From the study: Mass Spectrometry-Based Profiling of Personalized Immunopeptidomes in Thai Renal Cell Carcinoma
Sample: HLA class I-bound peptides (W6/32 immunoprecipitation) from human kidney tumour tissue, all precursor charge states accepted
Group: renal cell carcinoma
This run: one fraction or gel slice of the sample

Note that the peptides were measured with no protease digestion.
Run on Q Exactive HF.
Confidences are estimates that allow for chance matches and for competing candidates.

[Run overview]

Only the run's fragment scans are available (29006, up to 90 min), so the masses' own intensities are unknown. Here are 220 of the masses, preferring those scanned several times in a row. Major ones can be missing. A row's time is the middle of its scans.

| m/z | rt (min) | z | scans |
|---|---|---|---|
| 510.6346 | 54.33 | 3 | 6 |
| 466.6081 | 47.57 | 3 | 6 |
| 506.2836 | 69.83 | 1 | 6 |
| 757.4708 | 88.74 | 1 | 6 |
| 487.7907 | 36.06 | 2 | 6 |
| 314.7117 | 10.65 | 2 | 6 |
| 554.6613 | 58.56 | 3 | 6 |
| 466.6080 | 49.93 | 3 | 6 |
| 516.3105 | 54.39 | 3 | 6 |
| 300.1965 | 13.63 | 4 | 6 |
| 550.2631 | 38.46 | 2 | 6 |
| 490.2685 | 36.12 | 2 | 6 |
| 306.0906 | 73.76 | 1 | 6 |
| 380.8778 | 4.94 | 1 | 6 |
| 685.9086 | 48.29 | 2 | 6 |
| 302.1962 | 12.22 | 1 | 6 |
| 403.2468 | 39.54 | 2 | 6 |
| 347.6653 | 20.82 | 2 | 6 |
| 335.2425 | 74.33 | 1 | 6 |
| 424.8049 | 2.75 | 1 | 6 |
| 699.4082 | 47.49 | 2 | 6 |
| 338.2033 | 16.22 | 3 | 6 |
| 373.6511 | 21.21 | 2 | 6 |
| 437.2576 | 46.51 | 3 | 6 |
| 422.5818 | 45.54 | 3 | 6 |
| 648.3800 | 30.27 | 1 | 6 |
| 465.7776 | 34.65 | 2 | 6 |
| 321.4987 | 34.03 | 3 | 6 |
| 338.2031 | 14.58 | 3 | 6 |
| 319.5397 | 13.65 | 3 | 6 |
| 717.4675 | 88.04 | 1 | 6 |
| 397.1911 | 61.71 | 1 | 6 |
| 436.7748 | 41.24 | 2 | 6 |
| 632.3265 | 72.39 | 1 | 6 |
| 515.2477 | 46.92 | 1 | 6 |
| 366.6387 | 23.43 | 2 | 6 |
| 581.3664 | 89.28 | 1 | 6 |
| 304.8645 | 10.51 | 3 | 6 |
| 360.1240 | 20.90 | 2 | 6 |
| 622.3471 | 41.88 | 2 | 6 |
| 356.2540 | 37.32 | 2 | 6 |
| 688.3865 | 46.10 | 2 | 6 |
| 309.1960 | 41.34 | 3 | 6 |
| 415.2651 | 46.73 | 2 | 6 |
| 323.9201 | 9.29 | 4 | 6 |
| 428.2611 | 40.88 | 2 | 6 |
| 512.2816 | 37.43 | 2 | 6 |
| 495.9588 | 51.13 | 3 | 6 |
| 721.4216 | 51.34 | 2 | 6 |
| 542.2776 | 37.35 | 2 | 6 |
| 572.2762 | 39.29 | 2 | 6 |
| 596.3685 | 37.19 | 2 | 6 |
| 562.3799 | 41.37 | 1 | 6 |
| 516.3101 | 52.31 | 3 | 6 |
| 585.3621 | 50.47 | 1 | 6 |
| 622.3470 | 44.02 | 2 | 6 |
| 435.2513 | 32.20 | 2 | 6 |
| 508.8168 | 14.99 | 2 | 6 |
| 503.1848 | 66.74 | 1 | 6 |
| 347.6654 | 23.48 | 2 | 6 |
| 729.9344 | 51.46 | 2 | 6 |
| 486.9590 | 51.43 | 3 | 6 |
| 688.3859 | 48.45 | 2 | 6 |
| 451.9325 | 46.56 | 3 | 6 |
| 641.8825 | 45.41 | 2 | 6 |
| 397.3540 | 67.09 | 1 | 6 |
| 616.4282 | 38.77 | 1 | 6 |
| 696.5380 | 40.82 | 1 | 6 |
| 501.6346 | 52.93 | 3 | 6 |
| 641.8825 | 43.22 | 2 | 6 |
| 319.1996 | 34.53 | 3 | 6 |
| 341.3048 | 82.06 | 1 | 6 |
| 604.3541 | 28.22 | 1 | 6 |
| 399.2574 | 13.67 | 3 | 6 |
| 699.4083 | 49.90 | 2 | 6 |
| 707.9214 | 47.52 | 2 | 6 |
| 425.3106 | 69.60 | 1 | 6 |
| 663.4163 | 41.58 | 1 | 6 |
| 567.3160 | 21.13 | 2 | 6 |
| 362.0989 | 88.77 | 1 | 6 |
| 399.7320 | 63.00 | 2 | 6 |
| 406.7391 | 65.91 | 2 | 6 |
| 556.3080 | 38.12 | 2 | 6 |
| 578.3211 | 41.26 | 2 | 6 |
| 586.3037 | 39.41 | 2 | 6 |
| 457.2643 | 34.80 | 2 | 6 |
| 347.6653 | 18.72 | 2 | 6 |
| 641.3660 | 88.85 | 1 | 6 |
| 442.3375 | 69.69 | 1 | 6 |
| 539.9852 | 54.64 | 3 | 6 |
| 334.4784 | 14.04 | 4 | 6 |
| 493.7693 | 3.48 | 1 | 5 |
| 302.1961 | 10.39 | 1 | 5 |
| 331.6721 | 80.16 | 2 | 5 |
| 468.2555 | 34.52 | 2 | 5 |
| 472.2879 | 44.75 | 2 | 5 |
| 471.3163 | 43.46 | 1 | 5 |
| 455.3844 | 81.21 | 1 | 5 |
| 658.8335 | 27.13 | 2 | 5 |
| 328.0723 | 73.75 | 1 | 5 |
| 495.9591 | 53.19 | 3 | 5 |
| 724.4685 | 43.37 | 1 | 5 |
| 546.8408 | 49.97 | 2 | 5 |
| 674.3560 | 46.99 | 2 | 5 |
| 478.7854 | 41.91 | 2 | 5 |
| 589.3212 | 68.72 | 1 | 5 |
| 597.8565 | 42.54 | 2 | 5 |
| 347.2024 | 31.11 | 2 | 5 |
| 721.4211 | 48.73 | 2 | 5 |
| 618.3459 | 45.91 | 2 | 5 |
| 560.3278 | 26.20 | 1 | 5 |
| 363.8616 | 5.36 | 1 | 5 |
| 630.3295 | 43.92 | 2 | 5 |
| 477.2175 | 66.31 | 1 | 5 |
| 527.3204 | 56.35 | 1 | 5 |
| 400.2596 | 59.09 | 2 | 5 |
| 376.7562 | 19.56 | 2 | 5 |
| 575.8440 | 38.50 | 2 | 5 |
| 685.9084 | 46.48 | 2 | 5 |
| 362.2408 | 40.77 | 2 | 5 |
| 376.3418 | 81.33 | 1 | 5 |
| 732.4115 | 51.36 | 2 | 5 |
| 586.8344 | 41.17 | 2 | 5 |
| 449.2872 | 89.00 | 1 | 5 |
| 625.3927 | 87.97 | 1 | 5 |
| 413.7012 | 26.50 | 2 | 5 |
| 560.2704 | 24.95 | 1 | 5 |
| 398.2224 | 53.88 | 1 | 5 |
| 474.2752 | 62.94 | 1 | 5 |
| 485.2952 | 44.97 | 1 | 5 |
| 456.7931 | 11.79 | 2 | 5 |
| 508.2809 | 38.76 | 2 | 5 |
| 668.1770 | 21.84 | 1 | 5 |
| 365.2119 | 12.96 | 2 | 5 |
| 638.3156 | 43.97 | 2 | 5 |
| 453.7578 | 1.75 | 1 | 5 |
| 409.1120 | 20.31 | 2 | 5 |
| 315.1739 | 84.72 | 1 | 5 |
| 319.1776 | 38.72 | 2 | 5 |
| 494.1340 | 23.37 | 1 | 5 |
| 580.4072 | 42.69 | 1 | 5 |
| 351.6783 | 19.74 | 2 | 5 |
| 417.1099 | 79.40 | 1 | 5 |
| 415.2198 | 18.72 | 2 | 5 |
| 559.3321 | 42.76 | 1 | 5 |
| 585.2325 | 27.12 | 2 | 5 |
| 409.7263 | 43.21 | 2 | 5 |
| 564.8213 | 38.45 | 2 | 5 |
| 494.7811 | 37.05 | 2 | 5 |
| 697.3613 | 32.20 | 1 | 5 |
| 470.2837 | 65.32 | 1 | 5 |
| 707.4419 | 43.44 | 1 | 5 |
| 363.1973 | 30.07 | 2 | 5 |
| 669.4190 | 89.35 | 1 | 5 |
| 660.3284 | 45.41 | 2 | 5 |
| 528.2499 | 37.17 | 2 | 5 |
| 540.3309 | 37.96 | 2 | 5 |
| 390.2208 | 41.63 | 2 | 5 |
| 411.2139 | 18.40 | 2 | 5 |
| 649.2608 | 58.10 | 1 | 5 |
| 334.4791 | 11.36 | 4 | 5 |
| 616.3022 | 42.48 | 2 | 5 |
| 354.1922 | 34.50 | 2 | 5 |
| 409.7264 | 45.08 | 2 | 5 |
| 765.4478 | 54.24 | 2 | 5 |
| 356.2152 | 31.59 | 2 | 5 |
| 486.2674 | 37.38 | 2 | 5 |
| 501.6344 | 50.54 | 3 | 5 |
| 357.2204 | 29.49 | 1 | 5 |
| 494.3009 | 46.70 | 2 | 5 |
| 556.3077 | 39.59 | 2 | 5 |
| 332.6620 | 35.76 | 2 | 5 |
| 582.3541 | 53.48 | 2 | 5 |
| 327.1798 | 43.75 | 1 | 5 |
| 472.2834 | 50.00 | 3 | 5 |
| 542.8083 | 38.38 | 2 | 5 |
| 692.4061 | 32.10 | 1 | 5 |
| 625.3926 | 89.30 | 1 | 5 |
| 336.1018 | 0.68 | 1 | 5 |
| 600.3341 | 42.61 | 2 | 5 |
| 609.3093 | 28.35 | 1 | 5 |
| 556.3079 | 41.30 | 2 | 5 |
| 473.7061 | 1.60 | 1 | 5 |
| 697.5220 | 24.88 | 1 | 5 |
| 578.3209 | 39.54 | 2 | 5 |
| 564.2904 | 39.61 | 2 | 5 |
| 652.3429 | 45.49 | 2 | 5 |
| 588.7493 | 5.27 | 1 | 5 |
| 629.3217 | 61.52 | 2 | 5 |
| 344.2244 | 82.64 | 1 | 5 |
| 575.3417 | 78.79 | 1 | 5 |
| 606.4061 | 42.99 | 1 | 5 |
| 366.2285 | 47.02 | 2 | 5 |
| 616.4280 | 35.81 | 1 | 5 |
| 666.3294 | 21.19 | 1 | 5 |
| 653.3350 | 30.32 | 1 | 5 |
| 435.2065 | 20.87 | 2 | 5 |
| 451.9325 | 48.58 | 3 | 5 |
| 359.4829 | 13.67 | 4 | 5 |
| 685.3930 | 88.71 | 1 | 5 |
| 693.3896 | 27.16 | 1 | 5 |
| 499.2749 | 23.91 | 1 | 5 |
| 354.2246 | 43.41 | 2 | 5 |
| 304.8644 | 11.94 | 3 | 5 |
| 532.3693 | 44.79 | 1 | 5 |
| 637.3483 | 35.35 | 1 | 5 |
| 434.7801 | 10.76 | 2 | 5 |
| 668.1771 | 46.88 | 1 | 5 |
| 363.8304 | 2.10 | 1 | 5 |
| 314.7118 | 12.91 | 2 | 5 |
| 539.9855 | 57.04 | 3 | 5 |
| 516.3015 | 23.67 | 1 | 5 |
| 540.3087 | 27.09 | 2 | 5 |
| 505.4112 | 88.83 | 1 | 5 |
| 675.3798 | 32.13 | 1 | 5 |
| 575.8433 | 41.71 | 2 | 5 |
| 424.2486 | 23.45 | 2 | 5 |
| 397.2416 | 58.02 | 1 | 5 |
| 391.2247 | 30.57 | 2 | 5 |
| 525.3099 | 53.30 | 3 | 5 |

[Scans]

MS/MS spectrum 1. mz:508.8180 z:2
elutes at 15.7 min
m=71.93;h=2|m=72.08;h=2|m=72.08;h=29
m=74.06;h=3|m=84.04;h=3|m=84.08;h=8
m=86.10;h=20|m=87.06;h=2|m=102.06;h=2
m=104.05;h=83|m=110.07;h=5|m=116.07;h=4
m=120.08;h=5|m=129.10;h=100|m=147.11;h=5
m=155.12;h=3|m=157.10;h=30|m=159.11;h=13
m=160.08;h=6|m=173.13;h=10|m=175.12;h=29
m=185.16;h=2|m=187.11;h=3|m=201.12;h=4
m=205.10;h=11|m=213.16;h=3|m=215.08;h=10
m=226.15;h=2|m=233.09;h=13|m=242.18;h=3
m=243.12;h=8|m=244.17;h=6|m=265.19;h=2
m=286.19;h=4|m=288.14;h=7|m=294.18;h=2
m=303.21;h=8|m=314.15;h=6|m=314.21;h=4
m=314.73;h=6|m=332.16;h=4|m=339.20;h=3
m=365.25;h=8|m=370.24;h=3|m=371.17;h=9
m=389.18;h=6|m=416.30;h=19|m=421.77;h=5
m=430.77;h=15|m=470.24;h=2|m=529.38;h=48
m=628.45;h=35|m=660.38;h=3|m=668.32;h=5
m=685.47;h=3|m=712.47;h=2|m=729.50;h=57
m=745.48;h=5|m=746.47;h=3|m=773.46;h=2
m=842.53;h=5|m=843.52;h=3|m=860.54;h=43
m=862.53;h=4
Interpreted peaks: 175.12 is y1 +R | 303.21 is y2 +K | 416.30 is y3 +I | 529.38 is y4 +L | 265.19 is y4²⁺ | 628.45 is y5 +V | 314.73 is y5²⁺ | 729.50 is y6 +T | 365.25 is y6²⁺ | 860.54 is y7 +M | 430.77 is y7²⁺ | 157.10 is b2 +GV | 288.14 is b3 +M | 389.18 is b4 +T | 286.19 is y2-NH3 | 712.47 is y6-NH3 | 371.17 is b4-H2O | 470.24 is b5-H2O | 129.10 is a2 | 173.13 is internal TV-CO | 185.16 is internal VL-CO | 201.12 is internal TV | 205.10 is internal MT-CO | 213.16 is internal VL | 215.08 is internal MT-H2O | 233.09 is internal MT | 242.18 is internal IK | 314.15 is internal VMT-H2O | 314.21 is internal TVL | 332.16 is internal VMT | 72.08 is Imm-V | 74.06 is Imm-T | 84.08 is Imm-K-NH3 | 86.10 is Imm-L/I | 104.05 is Imm-M
Interpretation: GVMTVLIKR (prob. 99%)
Source protein: Heat shock cognate 71 kDa protein (HSPA8, P11142)

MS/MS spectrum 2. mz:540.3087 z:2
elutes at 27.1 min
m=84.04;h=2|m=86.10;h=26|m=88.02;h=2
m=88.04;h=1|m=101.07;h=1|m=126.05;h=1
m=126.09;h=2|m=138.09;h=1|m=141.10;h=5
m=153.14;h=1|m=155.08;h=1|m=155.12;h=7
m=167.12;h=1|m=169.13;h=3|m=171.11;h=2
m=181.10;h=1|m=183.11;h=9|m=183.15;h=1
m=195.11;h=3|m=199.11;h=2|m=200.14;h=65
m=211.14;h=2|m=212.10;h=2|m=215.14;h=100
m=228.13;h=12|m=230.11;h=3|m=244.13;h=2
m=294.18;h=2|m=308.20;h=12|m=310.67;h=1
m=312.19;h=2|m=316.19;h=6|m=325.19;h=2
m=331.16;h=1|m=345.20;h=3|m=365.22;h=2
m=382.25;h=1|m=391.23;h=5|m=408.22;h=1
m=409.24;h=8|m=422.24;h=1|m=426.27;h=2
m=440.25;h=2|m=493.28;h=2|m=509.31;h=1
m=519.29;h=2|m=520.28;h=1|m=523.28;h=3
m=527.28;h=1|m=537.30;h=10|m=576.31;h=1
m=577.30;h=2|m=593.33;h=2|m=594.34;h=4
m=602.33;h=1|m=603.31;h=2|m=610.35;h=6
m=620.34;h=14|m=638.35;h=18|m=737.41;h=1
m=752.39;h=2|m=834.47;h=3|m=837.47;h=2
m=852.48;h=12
Interpreted peaks: 215.14 is y2 +PV | 316.19 is y3 +T | 852.48 is y8 | 228.13 is b2 +NI | 325.19 is b3 +P | 422.24 is b4 +P | 527.28 is y5-H2O | 737.41 is y7-H2O | 834.47 is y8-H2O | 200.14 is a2 | 167.12 is internal PP-CO | 171.11 is internal TP-CO | 181.10 is internal TP-H2O | 183.15 is internal IP-CO | 195.11 is internal PP | 199.11 is internal TP | 211.14 is internal IP | 212.10 is internal TQ-H2O | 230.11 is internal TQ | 294.18 is internal PLT-H2O | 308.20 is internal IPP | 312.19 is internal PLT | 331.16 is internal TQT | 409.24 is internal PPLT | 440.25 is internal PLTQ | 537.30 is internal PPLTQ | 638.35 is internal PPLTQT | 84.04 is Imm-Q-NH3 | 86.10 is Imm-L/I | 101.07 is Imm-Q
Interpretation: NIPPLTQTPV (prob. 98%)
Source protein: Beta-casein (CSN2, P02666, Bos taurus), a common contaminant

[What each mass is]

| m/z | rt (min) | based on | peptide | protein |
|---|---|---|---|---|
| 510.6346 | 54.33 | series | likely a PEG-type polymer or detergent, in a series 44.026 Da apart in neutral mass | - |
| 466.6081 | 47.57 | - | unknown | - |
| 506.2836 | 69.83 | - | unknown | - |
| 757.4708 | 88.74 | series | likely a PEG-type polymer or detergent, in a series 44.026 Da apart in neutral mass | - |
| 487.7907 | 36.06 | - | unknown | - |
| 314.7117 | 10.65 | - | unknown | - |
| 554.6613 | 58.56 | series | likely a PEG-type polymer or detergent, in a series 44.026 Da apart in neutral mass | - |
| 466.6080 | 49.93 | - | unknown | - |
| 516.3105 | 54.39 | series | likely a PEG-type polymer or detergent, in a series 44.026 Da apart in neutral mass | - |
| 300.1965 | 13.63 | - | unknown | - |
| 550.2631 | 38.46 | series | likely a PEG-type polymer or detergent, in a series 44.026 Da apart in neutral mass | - |
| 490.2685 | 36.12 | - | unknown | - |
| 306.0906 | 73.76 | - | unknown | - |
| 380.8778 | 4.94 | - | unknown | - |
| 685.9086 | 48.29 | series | likely a PEG-type polymer or detergent, in a series 44.026 Da apart in neutral mass | - |
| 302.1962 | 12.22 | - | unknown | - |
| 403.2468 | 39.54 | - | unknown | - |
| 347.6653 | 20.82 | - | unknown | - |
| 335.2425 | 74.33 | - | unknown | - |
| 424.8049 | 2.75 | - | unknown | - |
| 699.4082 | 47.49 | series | likely a PEG-type polymer or detergent, in a series 44.026 Da apart in neutral mass | - |
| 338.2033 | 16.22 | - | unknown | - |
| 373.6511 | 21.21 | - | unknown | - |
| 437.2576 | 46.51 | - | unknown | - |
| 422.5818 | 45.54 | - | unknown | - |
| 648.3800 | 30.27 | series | likely a PEG-type polymer or detergent, in a series 44.026 Da apart in neutral mass | - |
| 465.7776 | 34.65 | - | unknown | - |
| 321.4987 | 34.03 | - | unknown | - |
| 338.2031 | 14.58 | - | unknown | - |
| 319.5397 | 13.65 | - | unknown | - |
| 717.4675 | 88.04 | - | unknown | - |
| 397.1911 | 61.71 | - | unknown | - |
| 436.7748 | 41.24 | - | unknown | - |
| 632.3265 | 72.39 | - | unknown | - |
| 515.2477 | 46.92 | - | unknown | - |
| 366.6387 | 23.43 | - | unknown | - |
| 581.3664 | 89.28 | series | likely a PEG-type polymer or detergent, in a series 44.026 Da apart in neutral mass | - |
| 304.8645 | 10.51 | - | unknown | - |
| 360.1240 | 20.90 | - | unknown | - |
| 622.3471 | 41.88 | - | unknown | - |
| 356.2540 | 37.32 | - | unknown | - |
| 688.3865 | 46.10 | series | likely a PEG-type polymer or detergent, in a series 44.026 Da apart in neutral mass | - |
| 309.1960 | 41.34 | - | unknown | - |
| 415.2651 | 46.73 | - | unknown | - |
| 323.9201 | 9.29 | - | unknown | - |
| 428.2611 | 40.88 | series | likely a PEG-type polymer or detergent, in a series 44.026 Da apart in neutral mass | - |
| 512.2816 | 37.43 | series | likely a PEG-type polymer or detergent, in a series 44.026 Da apart in neutral mass | - |
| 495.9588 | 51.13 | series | likely a PEG-type polymer or detergent, in a series 44.026 Da apart in neutral mass | - |
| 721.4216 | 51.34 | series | likely a PEG-type polymer or detergent, in a series 44.026 Da apart in neutral mass | - |
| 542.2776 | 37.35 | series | likely a PEG-type polymer or detergent, in a series 44.026 Da apart in neutral mass | - |
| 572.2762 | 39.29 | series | likely a PEG-type polymer or detergent, in a series 44.026 Da apart in neutral mass | - |
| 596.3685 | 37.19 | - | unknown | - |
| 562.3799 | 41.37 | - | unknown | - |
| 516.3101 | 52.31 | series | likely a PEG-type polymer or detergent, in a series 44.026 Da apart in neutral mass | - |
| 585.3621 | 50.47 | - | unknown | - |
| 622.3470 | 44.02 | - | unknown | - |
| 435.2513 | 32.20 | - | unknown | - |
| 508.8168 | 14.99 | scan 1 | GVMTVLIKR | HSPA8 |
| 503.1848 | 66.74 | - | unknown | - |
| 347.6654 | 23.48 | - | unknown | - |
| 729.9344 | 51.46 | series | likely a PEG-type polymer or detergent, in a series 44.026 Da apart in neutral mass | - |
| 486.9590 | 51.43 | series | likely a PEG-type polymer or detergent, in a series 44.026 Da apart in neutral mass | - |
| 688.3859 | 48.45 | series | likely a PEG-type polymer or detergent, in a series 44.026 Da apart in neutral mass | - |
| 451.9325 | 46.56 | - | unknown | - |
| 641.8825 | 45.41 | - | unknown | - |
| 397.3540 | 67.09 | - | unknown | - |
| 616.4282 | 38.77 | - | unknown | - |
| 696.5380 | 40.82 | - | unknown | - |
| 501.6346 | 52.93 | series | likely a PEG-type polymer or detergent, in a series 44.026 Da apart in neutral mass | - |
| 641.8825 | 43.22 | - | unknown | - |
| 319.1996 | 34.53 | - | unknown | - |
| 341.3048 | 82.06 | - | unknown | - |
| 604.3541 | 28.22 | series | likely a PEG-type polymer or detergent, in a series 44.026 Da apart in neutral mass | - |
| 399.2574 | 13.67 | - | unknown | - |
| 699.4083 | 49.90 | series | likely a PEG-type polymer or detergent, in a series 44.026 Da apart in neutral mass | - |
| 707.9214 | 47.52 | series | likely a PEG-type polymer or detergent, in a series 44.026 Da apart in neutral mass | - |
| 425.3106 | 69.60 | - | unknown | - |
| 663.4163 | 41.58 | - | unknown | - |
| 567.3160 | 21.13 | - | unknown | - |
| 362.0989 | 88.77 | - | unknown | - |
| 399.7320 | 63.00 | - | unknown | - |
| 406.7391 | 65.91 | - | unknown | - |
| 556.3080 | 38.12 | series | likely a PEG-type polymer or detergent, in a series 44.026 Da apart in neutral mass | - |
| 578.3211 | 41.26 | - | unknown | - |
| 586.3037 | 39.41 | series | likely a PEG-type polymer or detergent, in a series 44.026 Da apart in neutral mass | - |
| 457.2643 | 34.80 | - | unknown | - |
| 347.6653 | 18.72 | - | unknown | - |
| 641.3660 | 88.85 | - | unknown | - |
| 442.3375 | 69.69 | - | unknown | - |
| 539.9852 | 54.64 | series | likely a PEG-type polymer or detergent, in a series 44.026 Da apart in neutral mass | - |
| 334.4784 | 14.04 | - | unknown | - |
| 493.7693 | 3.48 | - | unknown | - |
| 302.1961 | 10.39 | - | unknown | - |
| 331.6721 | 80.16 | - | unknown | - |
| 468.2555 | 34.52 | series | likely a PEG-type polymer or detergent, in a series 44.026 Da apart in neutral mass | - |
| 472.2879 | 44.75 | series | likely a PEG-type polymer or detergent, in a series 44.026 Da apart in neutral mass | - |
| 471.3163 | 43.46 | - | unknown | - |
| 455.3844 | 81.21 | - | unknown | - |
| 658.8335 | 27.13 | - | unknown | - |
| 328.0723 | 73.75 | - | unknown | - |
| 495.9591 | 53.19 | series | likely a PEG-type polymer or detergent, in a series 44.026 Da apart in neutral mass | - |
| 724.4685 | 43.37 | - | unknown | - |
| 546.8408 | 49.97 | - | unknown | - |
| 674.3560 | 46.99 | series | likely a PEG-type polymer or detergent, in a series 44.026 Da apart in neutral mass | - |
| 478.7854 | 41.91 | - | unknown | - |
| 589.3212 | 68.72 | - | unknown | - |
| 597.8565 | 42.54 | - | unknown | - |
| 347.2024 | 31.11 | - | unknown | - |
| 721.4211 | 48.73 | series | likely a PEG-type polymer or detergent, in a series 44.026 Da apart in neutral mass | - |
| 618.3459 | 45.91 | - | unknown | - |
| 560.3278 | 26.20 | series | likely a PEG-type polymer or detergent, in a series 44.026 Da apart in neutral mass | - |
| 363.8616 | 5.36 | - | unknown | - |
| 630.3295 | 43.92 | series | likely a PEG-type polymer or detergent, in a series 44.026 Da apart in neutral mass | - |
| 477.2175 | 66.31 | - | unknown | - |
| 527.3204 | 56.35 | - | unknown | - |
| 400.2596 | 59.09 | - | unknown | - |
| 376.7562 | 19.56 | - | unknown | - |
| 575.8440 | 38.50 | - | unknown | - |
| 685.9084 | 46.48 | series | likely a PEG-type polymer or detergent, in a series 44.026 Da apart in neutral mass | - |
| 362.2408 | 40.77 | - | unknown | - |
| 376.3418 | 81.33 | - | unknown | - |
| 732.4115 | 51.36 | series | likely a PEG-type polymer or detergent, in a series 44.026 Da apart in neutral mass | - |
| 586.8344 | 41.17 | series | likely a PEG-type polymer or detergent, in a series 44.026 Da apart in neutral mass | - |
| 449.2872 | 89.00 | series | likely a PEG-type polymer or detergent, in a series 44.026 Da apart in neutral mass | - |
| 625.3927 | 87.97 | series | likely a PEG-type polymer or detergent, in a series 44.026 Da apart in neutral mass | - |
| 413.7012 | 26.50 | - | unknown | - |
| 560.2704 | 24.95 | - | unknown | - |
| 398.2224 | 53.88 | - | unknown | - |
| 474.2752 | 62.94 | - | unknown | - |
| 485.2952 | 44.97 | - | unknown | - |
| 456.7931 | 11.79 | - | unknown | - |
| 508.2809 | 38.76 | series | likely a PEG-type polymer or detergent, in a series 44.026 Da apart in neutral mass | - |
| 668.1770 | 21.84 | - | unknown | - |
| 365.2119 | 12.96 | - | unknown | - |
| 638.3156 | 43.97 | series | likely a PEG-type polymer or detergent, in a series 44.026 Da apart in neutral mass | - |
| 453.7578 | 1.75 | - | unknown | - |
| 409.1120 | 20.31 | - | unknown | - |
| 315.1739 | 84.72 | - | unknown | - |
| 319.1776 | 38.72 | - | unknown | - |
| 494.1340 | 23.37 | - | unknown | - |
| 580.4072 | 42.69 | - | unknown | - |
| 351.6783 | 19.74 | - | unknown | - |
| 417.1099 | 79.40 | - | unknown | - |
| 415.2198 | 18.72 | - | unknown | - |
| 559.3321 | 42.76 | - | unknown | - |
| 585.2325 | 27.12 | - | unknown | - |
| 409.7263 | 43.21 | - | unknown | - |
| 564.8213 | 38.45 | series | likely a PEG-type polymer or detergent, in a series 44.026 Da apart in neutral mass | - |
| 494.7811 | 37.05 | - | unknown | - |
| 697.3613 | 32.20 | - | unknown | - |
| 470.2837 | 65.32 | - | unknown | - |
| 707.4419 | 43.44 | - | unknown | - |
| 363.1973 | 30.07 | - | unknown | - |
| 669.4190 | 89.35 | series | likely a PEG-type polymer or detergent, in a series 44.026 Da apart in neutral mass | - |
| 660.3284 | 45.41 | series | likely a PEG-type polymer or detergent, in a series 44.026 Da apart in neutral mass | - |
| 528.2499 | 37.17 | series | likely a PEG-type polymer or detergent, in a series 44.026 Da apart in neutral mass | - |
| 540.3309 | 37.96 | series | likely a PEG-type polymer or detergent, in a series 44.026 Da apart in neutral mass | - |
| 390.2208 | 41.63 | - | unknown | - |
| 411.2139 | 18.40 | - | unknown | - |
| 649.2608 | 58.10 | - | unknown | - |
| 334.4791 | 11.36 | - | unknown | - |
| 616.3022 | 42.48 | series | likely a PEG-type polymer or detergent, in a series 44.026 Da apart in neutral mass | - |
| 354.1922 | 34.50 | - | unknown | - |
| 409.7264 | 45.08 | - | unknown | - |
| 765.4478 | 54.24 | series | likely a PEG-type polymer or detergent, in a series 44.026 Da apart in neutral mass | - |
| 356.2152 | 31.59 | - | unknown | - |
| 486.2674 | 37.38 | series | likely a PEG-type polymer or detergent, in a series 44.026 Da apart in neutral mass | - |
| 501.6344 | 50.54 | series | likely a PEG-type polymer or detergent, in a series 44.026 Da apart in neutral mass | - |
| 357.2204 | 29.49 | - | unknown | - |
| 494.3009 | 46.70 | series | likely a PEG-type polymer or detergent, in a series 44.026 Da apart in neutral mass | - |
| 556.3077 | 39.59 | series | likely a PEG-type polymer or detergent, in a series 44.026 Da apart in neutral mass | - |
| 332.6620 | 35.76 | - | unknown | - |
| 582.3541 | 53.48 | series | likely a PEG-type polymer or detergent, in a series 44.026 Da apart in neutral mass | - |
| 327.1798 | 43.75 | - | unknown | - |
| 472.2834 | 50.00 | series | likely a PEG-type polymer or detergent, in a series 44.026 Da apart in neutral mass | - |
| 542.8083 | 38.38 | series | likely a PEG-type polymer or detergent, in a series 44.026 Da apart in neutral mass | - |
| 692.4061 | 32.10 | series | likely a PEG-type polymer or detergent, in a series 44.026 Da apart in neutral mass | - |
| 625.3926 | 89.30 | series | likely a PEG-type polymer or detergent, in a series 44.026 Da apart in neutral mass | - |
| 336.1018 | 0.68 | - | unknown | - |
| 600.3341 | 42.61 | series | likely a PEG-type polymer or detergent, in a series 44.026 Da apart in neutral mass | - |
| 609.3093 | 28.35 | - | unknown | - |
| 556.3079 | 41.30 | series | likely a PEG-type polymer or detergent, in a series 44.026 Da apart in neutral mass | - |
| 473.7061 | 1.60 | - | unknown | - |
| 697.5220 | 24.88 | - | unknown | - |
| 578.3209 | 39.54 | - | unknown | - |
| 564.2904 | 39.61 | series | likely a PEG-type polymer or detergent, in a series 44.026 Da apart in neutral mass | - |
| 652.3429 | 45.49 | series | likely a PEG-type polymer or detergent, in a series 44.026 Da apart in neutral mass | - |
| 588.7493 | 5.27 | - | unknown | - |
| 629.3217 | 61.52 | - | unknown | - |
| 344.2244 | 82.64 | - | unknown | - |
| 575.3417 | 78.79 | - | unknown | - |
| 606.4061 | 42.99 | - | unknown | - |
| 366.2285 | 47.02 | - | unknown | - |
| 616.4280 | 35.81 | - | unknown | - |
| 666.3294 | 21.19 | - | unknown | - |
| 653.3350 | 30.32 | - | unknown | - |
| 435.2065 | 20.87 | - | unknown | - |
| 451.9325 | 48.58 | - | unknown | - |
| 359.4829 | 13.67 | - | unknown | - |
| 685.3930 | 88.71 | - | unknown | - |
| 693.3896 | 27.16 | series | likely a PEG-type polymer or detergent, in a series 44.026 Da apart in neutral mass | - |
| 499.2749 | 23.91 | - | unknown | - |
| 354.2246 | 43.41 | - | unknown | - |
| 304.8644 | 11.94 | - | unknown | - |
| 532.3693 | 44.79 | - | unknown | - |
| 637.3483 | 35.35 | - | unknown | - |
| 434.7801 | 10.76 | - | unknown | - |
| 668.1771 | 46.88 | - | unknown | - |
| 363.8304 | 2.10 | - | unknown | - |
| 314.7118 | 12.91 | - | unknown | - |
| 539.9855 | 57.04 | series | likely a PEG-type polymer or detergent, in a series 44.026 Da apart in neutral mass | - |
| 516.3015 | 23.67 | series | likely a PEG-type polymer or detergent, in a series 44.026 Da apart in neutral mass | - |
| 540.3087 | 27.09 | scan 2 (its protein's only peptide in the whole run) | NIPPLTQTPV | CSN2 of Bos taurus, a contaminant (rests on one peptide) |
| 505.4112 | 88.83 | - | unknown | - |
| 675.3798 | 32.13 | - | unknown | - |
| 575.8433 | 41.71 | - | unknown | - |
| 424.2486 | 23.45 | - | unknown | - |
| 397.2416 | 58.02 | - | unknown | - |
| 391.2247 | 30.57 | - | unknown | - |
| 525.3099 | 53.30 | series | likely a PEG-type polymer or detergent, in a series 44.026 Da apart in neutral mass | - |

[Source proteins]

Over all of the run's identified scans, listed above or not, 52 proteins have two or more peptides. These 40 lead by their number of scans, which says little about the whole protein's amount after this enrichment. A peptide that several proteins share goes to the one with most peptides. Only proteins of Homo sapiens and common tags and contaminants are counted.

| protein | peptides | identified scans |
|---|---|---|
| Histone H2A type 1-B/E (H2AC4, P04908) (or a close relative) | 3 | 7 |
| Heat shock cognate 71 kDa protein (HSPA8, P11142) | 2 | 7 |
| Histone H3.1 (H3C1, P68431) (or a close relative) | 2 | 6 |
| Actin, cytoplasmic 2 (ACTG1, P63261) (or a close relative) | 4 | 5 |
| E3 ubiquitin-protein ligase RNF213 (RNF213, Q63HN8) | 4 | 5 |
| Vimentin (VIM, P08670) | 4 | 5 |
| Fibrinogen gamma chain (FGG, P02679) | 3 | 5 |
| Basement membrane-specific heparan sulfate proteoglycan core protein (HSPG2, P98160) | 3 | 5 |
| L-lactate dehydrogenase A chain (LDHA, P00338) | 2 | 5 |
| Endoplasmic reticulum chaperone BiP (HSPA5, P11021) | 2 | 5 |
| Eukaryotic initiation factor 4A-I (EIF4A1, P60842) | 2 | 4 |
| Cytoplasmic dynein 1 heavy chain 1 (DYNC1H1, Q14204) | 2 | 4 |
| Ras GTPase-activating-like protein IQGAP1 (IQGAP1, P46940) | 2 | 4 |
| HIG1 domain family member 1A, mitochondrial (HIGD1A, Q9Y241) | 2 | 4 |
| Neuroblast differentiation-associated protein AHNAK (AHNAK, Q09666) | 3 | 3 |
| Probable phospholipid-transporting ATPase IIA (ATP9A, O75110) (or a close relative) | 3 | 3 |
| Coatomer subunit alpha (COPA, P53621) | 3 | 3 |
| Albumin (ALB, P02769, Bos taurus), a common contaminant | 3 | 3 |
| 2'-5'-oligoadenylate synthase 3 (OAS3, Q9Y6K5) | 2 | 3 |
| Double-stranded RNA-binding protein Staufen homolog 1 (STAU1, O95793) | 2 | 3 |
| Putative inactive carbonic anhydrase 5B-like protein (CA5BP1, Q8WTZ4) | 2 | 3 |
| Sialoadhesin (SIGLEC1, Q9BZZ2) | 2 | 3 |
| Alpha-actinin-4 (ACTN4, O43707) | 2 | 3 |
| Cathepsin D (CTSD, P07339) | 2 | 3 |
| CD109 antigen (CD109, Q6YHK3) | 2 | 3 |
| Immunoglobulin heavy constant gamma 1 (IGHG1, P01857) (or a close relative) | 2 | 3 |
| Pre-rRNA-processing protein TSR1 homolog (TSR1, Q2NL82) | 2 | 3 |
| Plasmanylethanolamine desaturase 1 (PEDS1, A5PLL7) | 2 | 3 |
| Perilipin-2 (PLIN2, Q99541) | 2 | 3 |
| Mitochondrial import inner membrane translocase subunit Tim23B (TIMM23B, Q5SRD1) (or a close relative) | 2 | 3 |
| Mortality factor 4-like protein 1 (MORF4L1, Q9UBU8) | 2 | 3 |
| Ubiquitin-fold modifier-conjugating enzyme 1 (UFC1, Q9Y3C8) | 2 | 2 |
| Chromobox protein homolog 6 (CBX6, O95503) | 2 | 2 |
| Gelsolin (GSN, P06396) | 2 | 2 |
| cAMP-dependent protein kinase type I-beta regulatory subunit (PRKAR1B, P31321) (or a close relative) | 2 | 2 |
| Plectin (PLEC, Q15149) | 2 | 2 |
| Proteasome subunit beta type-3 (PSMB3, P49720) | 2 | 2 |
| Angio-associated migratory cell protein (AAMP, Q13685) | 2 | 2 |
| Interferon-induced, double-stranded RNA-activated protein kinase (EIF2AK2, P19525) | 2 | 2 |
| General transcription factor II-I (GTF2I, P78347) | 2 | 2 |